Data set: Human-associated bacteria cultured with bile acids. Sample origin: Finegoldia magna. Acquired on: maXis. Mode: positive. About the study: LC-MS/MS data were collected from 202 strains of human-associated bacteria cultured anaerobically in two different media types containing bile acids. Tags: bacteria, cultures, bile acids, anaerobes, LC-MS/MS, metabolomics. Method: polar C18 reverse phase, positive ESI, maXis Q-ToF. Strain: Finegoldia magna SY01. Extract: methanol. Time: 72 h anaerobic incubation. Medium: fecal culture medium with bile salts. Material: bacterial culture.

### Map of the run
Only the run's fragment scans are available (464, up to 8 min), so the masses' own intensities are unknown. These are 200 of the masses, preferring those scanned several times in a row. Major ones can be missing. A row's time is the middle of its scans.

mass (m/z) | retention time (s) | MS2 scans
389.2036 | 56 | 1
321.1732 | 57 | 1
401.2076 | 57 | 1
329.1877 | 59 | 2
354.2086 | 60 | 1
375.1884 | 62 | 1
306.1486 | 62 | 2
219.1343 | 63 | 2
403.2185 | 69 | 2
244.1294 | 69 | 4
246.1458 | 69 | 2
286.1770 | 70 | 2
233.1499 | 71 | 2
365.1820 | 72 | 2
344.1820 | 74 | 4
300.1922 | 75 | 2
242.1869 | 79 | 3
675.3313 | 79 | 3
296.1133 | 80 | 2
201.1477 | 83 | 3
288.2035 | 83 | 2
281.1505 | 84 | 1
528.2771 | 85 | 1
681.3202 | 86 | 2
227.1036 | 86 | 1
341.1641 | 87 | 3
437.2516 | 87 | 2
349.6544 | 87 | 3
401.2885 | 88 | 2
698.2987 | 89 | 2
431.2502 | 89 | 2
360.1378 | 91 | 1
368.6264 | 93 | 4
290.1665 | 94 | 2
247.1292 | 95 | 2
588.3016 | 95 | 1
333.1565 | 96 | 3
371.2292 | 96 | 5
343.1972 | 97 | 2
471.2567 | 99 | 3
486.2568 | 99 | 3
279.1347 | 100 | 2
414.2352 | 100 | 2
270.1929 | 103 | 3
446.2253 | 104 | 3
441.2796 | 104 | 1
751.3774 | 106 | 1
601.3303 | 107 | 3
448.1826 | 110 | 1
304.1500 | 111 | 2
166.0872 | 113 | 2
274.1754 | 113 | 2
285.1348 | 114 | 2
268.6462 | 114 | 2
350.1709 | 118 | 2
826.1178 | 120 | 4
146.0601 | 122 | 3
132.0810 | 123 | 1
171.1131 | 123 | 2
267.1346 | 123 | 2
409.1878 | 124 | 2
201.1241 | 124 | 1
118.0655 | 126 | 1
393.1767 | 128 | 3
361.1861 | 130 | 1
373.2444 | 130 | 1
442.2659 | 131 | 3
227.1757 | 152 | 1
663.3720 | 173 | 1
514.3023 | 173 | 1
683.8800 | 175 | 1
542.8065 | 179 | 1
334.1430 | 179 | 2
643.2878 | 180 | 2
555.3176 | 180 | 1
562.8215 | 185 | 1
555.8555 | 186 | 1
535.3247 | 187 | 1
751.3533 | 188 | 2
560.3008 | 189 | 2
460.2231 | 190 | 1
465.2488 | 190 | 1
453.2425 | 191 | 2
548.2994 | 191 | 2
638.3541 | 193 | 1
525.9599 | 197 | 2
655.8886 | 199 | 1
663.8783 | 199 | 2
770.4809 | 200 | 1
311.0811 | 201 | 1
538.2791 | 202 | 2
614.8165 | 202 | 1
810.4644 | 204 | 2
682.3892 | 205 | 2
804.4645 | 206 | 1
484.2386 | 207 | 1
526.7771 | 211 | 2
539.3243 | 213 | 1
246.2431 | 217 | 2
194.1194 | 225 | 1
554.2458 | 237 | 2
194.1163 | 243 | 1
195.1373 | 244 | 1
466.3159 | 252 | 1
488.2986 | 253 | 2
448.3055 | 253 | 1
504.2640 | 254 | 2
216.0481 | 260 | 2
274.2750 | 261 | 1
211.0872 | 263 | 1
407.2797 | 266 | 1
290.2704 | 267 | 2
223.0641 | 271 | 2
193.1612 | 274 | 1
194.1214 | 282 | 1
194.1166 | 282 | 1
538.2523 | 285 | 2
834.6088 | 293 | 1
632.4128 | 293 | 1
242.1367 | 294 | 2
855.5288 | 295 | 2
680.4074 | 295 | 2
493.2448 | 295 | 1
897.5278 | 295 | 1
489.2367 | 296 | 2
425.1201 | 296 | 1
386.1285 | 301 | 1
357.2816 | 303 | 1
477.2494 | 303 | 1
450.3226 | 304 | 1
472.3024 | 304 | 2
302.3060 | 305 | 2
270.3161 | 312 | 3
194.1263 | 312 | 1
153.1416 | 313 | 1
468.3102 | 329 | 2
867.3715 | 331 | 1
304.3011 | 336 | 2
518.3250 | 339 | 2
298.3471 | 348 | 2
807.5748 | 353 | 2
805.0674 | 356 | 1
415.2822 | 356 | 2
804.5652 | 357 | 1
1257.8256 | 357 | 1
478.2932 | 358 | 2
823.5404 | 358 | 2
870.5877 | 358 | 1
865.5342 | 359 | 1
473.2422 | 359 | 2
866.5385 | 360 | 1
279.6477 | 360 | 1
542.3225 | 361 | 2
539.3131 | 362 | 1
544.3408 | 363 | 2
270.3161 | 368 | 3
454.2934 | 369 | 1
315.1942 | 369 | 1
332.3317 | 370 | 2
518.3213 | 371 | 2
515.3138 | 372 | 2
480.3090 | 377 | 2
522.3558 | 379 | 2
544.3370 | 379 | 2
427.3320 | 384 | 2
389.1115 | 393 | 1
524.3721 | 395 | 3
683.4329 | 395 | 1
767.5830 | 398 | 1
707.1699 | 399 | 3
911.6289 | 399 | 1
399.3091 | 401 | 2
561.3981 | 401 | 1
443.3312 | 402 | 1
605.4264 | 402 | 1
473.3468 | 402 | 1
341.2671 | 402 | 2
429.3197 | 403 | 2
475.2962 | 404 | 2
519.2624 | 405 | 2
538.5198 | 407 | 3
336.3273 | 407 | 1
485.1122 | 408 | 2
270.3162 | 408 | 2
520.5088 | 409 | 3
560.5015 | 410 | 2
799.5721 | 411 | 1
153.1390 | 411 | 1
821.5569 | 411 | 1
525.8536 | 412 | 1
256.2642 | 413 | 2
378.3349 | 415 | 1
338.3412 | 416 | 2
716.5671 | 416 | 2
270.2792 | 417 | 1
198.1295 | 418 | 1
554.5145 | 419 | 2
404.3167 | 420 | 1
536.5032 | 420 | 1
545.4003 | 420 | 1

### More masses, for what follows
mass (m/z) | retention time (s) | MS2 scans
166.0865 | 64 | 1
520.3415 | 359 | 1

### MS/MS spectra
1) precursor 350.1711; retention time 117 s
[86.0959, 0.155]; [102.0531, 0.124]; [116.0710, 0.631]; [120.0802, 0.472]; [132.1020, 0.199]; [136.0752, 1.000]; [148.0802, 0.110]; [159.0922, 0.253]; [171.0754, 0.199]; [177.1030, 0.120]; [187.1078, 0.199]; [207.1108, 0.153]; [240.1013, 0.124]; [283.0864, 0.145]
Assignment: Fragment formulas: 159.0922 C10H11N2+, 136.0752 C8H10NO+, 120.0802 C8H10N+, 116.0710 C5H10NO2+. Tentatively Tyr-Ala-Pro, CC(NC(=O)C(N)Cc1ccc(O)cc1)C(=O)N1CCCC1C(=O)O or a related isomer (C17H23N3O5, [M+H]+).
Candidates for C17H23N3O5 [M+H]+, with the chance of each:
0.36 Tyr-Ala-Pro, CC(NC(=O)C(N)Cc1ccc(O)cc1)C(=O)N1CCCC1C(=O)O
0.05 Ala-Tyr-Pro, CC(N)C(=O)NC(Cc1ccc(O)cc1)C(=O)N1CCCC1C(=O)O
0.04 Ser-Phe-Pro, NC(CO)C(=O)NC(Cc1ccccc1)C(=O)N1CCCC1C(=O)O
0.55 not listed

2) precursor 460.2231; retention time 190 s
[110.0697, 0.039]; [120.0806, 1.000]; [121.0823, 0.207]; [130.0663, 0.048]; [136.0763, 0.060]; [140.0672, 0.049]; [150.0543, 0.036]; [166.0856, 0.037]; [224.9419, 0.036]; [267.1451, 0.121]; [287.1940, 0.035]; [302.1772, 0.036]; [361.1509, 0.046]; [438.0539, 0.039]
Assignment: Likely NC(Cc1ccccc1)C(=O)NC(Cc1ccccc1)C(=O)NC(Cc1ccccc1)C(=O)O or a close isomer (C27H29N3O4, [M+H]+). Likely class: Carboxylic acids and derivatives.

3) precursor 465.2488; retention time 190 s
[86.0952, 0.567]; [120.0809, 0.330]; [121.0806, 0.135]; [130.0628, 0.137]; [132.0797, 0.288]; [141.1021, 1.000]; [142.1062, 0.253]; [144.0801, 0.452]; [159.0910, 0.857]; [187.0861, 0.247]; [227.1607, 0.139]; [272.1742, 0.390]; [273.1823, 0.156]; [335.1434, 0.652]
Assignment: Fragments: 159.0910 C10H11N2+, 141.1021 C7H13N2O+. Tentatively CC(C)CC(N)C(=O)NC(Cc1c[nH]c2ccccc12)C(=O)NC(Cc1ccccc1)C(=O)O or a related isomer (C26H32N4O4, [M+H]+).
Candidates for C26H32N4O4 [M+H]+, with the chance of each:
0.23 CC(C)CC(N)C(=O)NC(Cc1c[nH]c2ccccc12)C(=O)NC(Cc1ccccc1)C(=O)O
0.13 CCC(C)C(NC(=O)C(N)Cc1c[nH]c2ccccc12)C(=O)NC(Cc1ccccc1)C(=O)O
0.07 CC(C)CC(NC(=O)C(N)Cc1c[nH]c2ccccc12)C(=O)NC(Cc1ccccc1)C(=O)O
0.06 CCC(C)C(N)C(=O)NC(Cc1c[nH]c2ccccc12)C(=O)NC(Cc1ccccc1)C(=O)O
0.03 CC(C)CC(NC(=O)C(N)Cc1ccccc1)C(=O)NC(Cc1c[nH]c2ccccc12)C(=O)O
0.48 not listed

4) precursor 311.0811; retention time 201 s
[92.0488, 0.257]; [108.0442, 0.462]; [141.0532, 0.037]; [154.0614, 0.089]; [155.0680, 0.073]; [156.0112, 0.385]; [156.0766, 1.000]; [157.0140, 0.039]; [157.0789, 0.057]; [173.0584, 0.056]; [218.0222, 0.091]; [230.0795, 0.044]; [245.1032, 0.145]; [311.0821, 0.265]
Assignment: Likely Sulfadimethoxine, COc1cc(NS(=O)(=O)c2ccc(N)cc2)nc(OC)n1 (C12H14N4O4S, [M+H]+). Likely class: Benzene and substituted derivatives.
Candidates for C12H14N4O4S [M+H]+, with the chance of each:
0.79 Sulfadimethoxine, COc1cc(NS(=O)(=O)c2ccc(N)cc2)nc(OC)n1
0.09 sulphamoprine, COc1cc(OC)nc(NS(=O)(=O)c2ccc(N)cc2)n1
0.05 Sulfadoxine, COc1ncnc(NS(=O)(=O)c2ccc(N)cc2)c1OC
0.07 not listed

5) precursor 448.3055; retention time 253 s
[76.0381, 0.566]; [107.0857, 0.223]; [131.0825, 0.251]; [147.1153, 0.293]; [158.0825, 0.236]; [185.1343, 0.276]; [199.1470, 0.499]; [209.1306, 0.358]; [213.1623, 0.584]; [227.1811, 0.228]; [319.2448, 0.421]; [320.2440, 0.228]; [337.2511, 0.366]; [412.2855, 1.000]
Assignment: Fragment formulas: 412.2855 C26H38NO3+, 337.2511 C24H33O+, 320.2440 C16H34NO5+, 199.1470 C15H19+. Tentatively glycocholic acid, CC(CCC(=O)NCC(=O)O)C1CCC2C3C(O)CC4CC(O)CCC4(C)C3CC(O)C12C or a related isomer (C26H43NO6, [M+H-H2O]+).

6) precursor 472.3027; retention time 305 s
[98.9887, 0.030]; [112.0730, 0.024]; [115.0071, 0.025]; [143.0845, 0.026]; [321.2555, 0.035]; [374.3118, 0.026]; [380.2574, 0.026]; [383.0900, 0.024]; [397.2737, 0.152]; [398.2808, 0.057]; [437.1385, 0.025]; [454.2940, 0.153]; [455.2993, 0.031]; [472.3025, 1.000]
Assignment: Likely glycodeoxycholic acid, CC(CCC(=O)NCC(=O)O)C1CCC2C3CCC4CC(O)CCC4(C)C3CC(O)C12C or a close isomer (C26H43NO5, [M+Na]+). Likely class: Steroids and steroid derivatives.
Candidates for C26H43NO5 [M+Na]+, with the chance of each:
0.38 glycodeoxycholic acid, CC(CCC(=O)NCC(=O)O)C1CCC2C3CCC4CC(O)CCC4(C)C3CC(O)C12C
0.03 Glycoursodeoxycholic acid, CC(CCC(=O)NCC(=O)O)C1CCC2C3C(O)CC4CC(O)CCC4(C)C3CCC12C
0.59 not listed

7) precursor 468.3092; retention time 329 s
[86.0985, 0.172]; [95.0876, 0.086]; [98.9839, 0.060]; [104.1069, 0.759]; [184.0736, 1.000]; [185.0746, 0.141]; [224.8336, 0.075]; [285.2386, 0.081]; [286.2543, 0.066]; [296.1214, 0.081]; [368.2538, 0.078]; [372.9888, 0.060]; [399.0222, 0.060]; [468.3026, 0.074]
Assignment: [M+H]+ of LPC 14:0, C22H46NO7P (rule-based lipid annotation).

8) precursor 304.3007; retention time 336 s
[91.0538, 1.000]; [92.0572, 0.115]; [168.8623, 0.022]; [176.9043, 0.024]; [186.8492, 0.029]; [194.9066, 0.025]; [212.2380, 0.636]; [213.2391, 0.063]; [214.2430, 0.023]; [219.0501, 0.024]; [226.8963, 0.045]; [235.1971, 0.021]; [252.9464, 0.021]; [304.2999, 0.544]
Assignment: Likely Benzododecinium, CCCCCCCCCCCC[N+](C)(C)Cc1ccccc1 or a close isomer (C21H38N, [M]+). Likely class: Benzene and substituted derivatives. A better scan would help confirm this.

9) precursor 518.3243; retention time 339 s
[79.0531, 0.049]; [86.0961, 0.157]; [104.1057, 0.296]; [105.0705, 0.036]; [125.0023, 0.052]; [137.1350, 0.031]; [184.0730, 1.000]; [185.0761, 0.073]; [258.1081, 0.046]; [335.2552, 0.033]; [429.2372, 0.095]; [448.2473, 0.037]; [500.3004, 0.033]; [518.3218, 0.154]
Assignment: Level 3: LPC 18:3 | C26H48NO7P | [M+H]+.

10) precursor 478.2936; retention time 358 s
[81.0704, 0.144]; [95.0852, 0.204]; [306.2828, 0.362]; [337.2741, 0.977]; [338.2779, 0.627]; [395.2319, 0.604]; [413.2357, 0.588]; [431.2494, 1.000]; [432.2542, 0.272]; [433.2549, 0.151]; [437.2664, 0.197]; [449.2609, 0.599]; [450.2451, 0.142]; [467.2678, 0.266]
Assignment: Lipid: LPE 18:2 (C23H44NO7P, [M+H]+).

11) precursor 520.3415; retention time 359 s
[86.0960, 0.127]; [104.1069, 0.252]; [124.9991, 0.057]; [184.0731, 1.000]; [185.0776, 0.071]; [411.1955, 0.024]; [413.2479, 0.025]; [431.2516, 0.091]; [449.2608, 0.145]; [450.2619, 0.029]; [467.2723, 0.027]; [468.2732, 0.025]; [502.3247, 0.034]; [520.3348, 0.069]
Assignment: lysophosphatidylcholine; LPC 18:2; C26H50NO7P; [M+H]+. Double-bond position and branching are not determined.

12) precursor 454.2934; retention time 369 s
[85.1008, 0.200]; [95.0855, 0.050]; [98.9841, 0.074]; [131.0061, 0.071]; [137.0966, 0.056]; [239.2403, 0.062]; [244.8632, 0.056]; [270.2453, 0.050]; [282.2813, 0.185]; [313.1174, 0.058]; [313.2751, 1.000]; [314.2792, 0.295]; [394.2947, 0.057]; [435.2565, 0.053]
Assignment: [M+H]+ of LPE 16:0, C21H44NO7P (rule-based lipid annotation). Branching and the place of the chain on the backbone are not determined.

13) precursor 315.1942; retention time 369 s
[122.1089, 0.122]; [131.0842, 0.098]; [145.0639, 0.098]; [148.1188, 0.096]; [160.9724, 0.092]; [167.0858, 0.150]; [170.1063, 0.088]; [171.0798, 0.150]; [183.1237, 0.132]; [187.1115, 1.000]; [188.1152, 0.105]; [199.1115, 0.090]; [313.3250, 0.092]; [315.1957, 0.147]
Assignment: Assigned product ions: 187.1115 C13H15O+, 171.0798 C12H11O+, 167.0858 C13H11+, 145.0639 C10H9O+. Tentatively CC(C)c1ccc2c(c1)C(=O)CC1C(C)(C(=O)O)CCCC21C or a related isomer (C20H26O3, [M+H]+).
Candidates for C20H26O3 [M+H]+, with the chance of each:
0.37 CC(C)c1ccc2c(c1)C(=O)CC1C(C)(C(=O)O)CCCC21C
0.63 not listed

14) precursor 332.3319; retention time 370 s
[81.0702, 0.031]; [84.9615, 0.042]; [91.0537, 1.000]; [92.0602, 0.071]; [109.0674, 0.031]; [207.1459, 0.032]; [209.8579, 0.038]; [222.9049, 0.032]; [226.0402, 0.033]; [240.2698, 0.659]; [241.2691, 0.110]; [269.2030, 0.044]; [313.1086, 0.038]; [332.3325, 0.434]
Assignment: Likely Benzyl-dimethyl-tetradecylammonium, CCCCCCCCCCCCCC[N+](C)(C)Cc1ccccc1 or a close isomer (C23H42N, [M]+). Likely class: Benzene and substituted derivatives. A better scan would help confirm this.
Candidates for C23H42N [M]+, with the chance of each:
0.35 Benzyl-dimethyl-tetradecylammonium, CCCCCCCCCCCCCC[N+](C)(C)Cc1ccccc1
0.03 benzyl-dodecyl-methyl-propylazanium, CCCCCCCCCCCC[N+](C)(CCC)Cc1ccccc1
0.62 not listed

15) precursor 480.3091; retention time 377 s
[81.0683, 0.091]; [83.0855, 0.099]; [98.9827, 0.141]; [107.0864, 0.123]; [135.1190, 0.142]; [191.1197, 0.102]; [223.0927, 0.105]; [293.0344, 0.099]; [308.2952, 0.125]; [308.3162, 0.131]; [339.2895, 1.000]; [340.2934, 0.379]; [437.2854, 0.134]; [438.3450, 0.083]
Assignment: Fragments are those of a lysophosphatidylethanolamine. Mass fits LPE 18:1, C23H46NO7P, as [M+H]+.

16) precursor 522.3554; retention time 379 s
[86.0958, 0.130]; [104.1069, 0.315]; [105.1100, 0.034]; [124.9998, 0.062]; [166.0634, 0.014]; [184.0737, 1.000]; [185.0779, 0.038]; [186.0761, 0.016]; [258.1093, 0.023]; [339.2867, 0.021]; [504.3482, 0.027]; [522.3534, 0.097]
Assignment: Peaks explained: 184.0737 C5H15NO4P+, 104.1069 C5H14NO+. Fragments are those of a lysophosphatidylcholine. Mass fits LPC 18:1, C26H52NO7P, as [M+H]+.

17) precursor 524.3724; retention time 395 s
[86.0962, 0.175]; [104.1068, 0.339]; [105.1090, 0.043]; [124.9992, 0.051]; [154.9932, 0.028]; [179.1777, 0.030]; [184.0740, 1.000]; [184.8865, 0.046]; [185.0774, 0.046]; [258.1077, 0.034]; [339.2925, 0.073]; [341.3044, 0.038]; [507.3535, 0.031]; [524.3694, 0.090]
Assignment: Lipid: LPC 18:0 (C26H54NO7P, [M+H]+).

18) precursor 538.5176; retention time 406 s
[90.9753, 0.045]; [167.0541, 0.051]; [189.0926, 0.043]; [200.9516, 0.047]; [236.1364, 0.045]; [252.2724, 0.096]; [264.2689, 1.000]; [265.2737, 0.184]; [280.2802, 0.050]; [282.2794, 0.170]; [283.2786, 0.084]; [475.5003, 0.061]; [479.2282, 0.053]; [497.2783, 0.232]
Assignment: ceramide; Cer 18:1;O2/16:0; C34H67NO3; [M+H]+. Double-bond positions are not determined.

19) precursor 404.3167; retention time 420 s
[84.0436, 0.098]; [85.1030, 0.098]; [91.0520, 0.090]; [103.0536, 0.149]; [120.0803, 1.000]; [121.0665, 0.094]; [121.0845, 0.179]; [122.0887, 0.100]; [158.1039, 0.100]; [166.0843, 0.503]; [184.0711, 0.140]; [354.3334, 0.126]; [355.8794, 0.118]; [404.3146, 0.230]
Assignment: Likely Phe-C16:0, CCCCCCCCCCCCCCCC(=O)NC(Cc1ccccc1)C(=O)O or a close isomer (C25H41NO3, [M+H]+).

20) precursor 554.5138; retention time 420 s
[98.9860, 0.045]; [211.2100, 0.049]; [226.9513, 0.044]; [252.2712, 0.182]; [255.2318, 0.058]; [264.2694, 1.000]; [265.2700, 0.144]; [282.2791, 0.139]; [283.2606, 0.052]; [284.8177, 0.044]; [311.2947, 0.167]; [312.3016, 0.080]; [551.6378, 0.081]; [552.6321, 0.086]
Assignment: Probably Cer 34:1;O3, C34H67NO4, as [M+H]+.

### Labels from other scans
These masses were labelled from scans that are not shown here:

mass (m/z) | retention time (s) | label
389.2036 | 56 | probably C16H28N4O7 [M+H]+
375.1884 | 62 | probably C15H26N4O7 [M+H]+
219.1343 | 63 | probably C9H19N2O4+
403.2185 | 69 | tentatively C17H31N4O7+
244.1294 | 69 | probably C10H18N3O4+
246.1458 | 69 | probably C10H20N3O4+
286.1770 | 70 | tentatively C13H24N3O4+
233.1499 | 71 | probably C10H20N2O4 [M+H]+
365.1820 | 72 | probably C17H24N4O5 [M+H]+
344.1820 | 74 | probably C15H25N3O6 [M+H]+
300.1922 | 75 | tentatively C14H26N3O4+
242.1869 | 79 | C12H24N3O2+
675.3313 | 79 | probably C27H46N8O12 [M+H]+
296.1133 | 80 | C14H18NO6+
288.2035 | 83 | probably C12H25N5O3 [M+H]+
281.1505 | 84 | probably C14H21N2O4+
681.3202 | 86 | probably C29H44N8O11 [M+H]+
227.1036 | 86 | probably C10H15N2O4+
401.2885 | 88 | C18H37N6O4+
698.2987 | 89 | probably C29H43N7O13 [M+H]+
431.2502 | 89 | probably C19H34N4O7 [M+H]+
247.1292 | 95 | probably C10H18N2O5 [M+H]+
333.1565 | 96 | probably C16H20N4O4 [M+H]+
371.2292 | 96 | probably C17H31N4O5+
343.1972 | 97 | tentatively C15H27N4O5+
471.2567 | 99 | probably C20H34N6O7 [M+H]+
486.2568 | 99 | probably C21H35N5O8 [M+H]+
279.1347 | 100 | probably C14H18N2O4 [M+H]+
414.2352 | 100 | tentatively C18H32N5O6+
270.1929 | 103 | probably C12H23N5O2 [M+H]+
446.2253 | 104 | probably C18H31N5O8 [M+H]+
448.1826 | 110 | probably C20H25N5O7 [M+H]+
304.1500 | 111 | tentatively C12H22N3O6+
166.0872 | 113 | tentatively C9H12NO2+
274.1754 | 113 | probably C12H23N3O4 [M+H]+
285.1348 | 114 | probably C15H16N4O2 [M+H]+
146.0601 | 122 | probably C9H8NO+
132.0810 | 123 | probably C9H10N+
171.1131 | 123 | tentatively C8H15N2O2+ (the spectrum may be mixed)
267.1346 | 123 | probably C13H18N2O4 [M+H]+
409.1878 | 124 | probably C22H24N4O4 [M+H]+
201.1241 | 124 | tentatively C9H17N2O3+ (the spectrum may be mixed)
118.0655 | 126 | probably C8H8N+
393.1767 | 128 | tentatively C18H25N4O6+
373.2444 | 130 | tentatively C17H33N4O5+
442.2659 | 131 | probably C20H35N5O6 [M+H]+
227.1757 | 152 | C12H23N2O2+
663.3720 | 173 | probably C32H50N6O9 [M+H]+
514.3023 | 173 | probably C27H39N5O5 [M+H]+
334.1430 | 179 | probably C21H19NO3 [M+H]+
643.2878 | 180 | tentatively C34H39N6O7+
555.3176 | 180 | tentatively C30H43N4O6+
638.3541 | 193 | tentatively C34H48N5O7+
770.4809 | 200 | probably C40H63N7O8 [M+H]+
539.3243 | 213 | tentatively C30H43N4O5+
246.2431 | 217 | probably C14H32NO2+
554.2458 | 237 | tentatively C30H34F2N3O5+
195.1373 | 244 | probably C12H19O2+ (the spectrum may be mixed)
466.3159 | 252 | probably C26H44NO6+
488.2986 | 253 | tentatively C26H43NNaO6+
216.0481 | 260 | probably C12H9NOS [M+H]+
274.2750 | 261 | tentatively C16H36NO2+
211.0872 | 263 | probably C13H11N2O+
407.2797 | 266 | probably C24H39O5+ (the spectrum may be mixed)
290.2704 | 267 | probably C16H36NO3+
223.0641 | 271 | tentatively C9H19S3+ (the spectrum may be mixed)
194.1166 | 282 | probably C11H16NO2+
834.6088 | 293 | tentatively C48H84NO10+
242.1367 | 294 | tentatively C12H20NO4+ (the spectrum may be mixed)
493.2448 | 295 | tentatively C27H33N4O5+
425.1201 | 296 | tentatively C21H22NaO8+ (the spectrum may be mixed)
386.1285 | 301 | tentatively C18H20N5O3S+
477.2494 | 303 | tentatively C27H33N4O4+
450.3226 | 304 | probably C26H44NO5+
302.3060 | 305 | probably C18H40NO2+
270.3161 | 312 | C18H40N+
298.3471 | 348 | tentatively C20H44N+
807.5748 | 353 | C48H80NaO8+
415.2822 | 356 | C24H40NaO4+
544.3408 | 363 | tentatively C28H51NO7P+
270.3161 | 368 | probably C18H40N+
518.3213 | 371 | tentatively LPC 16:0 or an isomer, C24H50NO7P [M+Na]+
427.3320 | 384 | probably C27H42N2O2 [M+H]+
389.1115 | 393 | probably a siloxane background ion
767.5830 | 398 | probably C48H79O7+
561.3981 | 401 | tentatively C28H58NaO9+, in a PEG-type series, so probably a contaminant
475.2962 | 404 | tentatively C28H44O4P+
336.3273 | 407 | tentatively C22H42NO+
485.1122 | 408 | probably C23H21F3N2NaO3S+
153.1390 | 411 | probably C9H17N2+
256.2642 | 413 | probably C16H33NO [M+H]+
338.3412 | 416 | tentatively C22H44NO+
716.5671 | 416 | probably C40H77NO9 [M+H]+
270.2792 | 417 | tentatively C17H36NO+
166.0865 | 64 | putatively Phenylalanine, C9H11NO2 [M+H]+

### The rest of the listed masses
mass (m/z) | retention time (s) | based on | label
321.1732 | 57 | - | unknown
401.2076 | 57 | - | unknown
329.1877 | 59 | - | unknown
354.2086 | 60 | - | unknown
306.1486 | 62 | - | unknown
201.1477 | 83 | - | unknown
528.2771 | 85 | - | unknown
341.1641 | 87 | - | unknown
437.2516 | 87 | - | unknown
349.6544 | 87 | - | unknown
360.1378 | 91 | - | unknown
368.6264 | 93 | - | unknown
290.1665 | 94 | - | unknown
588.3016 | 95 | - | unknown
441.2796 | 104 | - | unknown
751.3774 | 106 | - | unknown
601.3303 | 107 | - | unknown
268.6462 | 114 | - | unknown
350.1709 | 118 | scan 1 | tentatively Tyr-Ala-Pro or an isomer, C17H23N3O5 [M+H]+
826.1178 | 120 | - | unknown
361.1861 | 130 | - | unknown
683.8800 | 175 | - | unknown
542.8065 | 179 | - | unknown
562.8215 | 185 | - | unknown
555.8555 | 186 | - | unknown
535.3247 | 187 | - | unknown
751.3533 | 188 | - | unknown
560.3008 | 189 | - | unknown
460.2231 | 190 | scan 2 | likely NC(Cc1ccccc1)C(=O)NC(Cc1ccccc1)C(=O)NC(Cc1ccccc1)C(=O)O or an isomer, C27H29N3O4 [M+H]+
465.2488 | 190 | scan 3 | tentatively CC(C)CC(N)C(=O)NC(Cc1c[nH]c2ccccc12)C(=O)NC(Cc1ccccc1)C(=O)O or an isomer, C26H32N4O4 [M+H]+
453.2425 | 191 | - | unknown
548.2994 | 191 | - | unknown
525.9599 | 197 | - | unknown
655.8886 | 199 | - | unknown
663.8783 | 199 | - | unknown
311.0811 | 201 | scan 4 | likely Sulfadimethoxine, C12H14N4O4S [M+H]+, often an added standard
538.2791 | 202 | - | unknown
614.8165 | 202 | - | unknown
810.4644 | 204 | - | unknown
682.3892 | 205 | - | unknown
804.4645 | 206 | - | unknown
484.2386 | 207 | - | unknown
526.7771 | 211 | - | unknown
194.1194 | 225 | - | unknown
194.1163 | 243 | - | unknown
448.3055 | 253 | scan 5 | tentatively glycocholic acid or an isomer, C26H43NO6 [M+H-H2O]+
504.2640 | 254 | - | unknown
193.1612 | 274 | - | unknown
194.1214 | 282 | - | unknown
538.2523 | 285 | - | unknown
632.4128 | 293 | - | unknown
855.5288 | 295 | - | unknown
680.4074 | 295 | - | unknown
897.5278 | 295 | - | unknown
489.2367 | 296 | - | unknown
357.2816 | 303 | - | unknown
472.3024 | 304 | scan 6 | likely glycodeoxycholic acid or an isomer, C26H43NO5 [M+Na]+
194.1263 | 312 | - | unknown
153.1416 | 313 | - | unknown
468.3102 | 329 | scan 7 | LPC 14:0, C22H46NO7P [M+H]+
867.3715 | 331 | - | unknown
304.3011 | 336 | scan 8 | likely Benzododecinium or an isomer, C21H38N [M]+, usually a lab contaminant
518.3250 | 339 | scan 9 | LPC 18:3, C26H48NO7P [M+H]+
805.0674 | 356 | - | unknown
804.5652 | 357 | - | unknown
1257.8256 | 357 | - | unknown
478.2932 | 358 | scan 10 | LPE 18:2, C23H44NO7P [M+H]+
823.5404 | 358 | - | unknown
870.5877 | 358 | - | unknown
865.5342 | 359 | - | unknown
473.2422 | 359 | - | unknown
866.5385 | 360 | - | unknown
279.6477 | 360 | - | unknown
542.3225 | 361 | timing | probably [M+Na]+ of the molecule that gives 520.3415 (LPC 18:2)
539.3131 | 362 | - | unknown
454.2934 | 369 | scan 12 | LPE 16:0, C21H44NO7P [M+H]+
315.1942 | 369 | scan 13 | tentatively CC(C)c1ccc2c(c1)C(=O)CC1C(C)(C(=O)O)CCCC21C or an isomer, C20H26O3 [M+H]+
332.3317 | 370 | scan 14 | likely Benzyl-dimethyl-tetradecylammonium or an isomer, C23H42N [M]+, usually a lab contaminant
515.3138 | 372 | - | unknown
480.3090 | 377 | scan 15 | LPE 18:1, C23H46NO7P [M+H]+
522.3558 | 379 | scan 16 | LPC 18:1, C26H52NO7P [M+H]+
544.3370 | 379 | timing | probably [M+Na]+ of the molecule that gives 522.3558 (LPC 18:1)
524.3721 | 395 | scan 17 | LPC 18:0, C26H54NO7P [M+H]+
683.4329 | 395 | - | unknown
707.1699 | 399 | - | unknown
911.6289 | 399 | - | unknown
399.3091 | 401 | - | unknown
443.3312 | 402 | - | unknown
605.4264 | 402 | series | probably a PEG-type polymer or detergent, one of a series with steps of C2H4O
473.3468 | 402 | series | probably a PEG-type polymer or detergent, one of a series with steps of C2H4O
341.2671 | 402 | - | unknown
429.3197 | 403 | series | probably a PEG-type polymer or detergent, one of a series with steps of C2H4O
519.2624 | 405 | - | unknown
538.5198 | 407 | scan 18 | Cer 18:1;O2/16:0, C34H67NO3 [M+H]+
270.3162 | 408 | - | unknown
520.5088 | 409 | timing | probably [M+H-H2O]+ of the molecule that gives 538.5198 (Cer 18:1;O2/16:0)
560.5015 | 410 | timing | probably [M+Na]+ of the molecule that gives 538.5198 (Cer 18:1;O2/16:0)
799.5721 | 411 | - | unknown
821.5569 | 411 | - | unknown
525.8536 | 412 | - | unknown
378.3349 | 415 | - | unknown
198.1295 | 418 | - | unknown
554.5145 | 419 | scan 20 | likely Cer 34:1;O3, C34H67NO4 [M+H]+
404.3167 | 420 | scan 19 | likely Phe-C16:0 or an isomer, C25H41NO3 [M+H]+
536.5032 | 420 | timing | probably [M+H-H2O]+ of the molecule that gives 554.5145 (likely Cer 34:1;O3)
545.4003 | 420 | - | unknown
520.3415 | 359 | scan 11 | LPC 18:2, C26H50NO7P [M+H]+

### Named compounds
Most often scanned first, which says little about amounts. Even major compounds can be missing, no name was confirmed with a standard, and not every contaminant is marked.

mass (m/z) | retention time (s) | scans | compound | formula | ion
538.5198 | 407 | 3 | Cer 18:1;O2/16:0 | C34H67NO3 | [M+H]+
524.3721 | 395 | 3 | LPC 18:0 | C26H54NO7P | [M+H]+
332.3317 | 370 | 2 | likely Benzyl-dimethyl-tetradecylammonium or an isomer, usually a lab contaminant | C23H42N | [M]+
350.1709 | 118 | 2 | tentatively Tyr-Ala-Pro or an isomer | C17H23N3O5 | [M+H]+
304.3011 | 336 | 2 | likely Benzododecinium or an isomer, usually a lab contaminant | C21H38N | [M]+
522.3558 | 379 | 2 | LPC 18:1 | C26H52NO7P | [M+H]+
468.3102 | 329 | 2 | LPC 14:0 | C22H46NO7P | [M+H]+
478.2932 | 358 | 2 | LPE 18:2 | C23H44NO7P | [M+H]+
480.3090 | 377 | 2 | LPE 18:1 | C23H46NO7P | [M+H]+
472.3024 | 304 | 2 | likely glycodeoxycholic acid or an isomer | C26H43NO5 | [M+Na]+
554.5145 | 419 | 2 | likely Cer 34:1;O3 | C34H67NO4 | [M+H]+
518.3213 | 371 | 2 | tentatively LPC 16:0 or an isomer | C24H50NO7P | [M+Na]+
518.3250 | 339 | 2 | LPC 18:3 | C26H48NO7P | [M+H]+
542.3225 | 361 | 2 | LPC 18:2 | C26H50NO7P | probably [M+Na]+
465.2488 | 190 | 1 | tentatively CC(C)CC(N)C(=O)NC(Cc1c[nH]c2ccccc12)C(=O)NC(Cc1ccccc1)C(=O)O or an isomer | C26H32N4O4 | [M+H]+
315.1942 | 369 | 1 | tentatively CC(C)c1ccc2c(c1)C(=O)CC1C(C)(C(=O)O)CCCC21C or an isomer | C20H26O3 | [M+H]+
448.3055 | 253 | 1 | tentatively glycocholic acid or an isomer | C26H43NO6 | [M+H-H2O]+
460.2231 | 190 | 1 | likely NC(Cc1ccccc1)C(=O)NC(Cc1ccccc1)C(=O)NC(Cc1ccccc1)C(=O)O or an isomer | C27H29N3O4 | [M+H]+
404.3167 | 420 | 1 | likely Phe-C16:0 or an isomer | C25H41NO3 | [M+H]+
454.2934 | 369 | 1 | LPE 16:0 | C21H44NO7P | [M+H]+
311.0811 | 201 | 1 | likely Sulfadimethoxine, often an added standard | C12H14N4O4S | [M+H]+
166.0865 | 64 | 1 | putatively Phenylalanine | C9H11NO2 | [M+H]+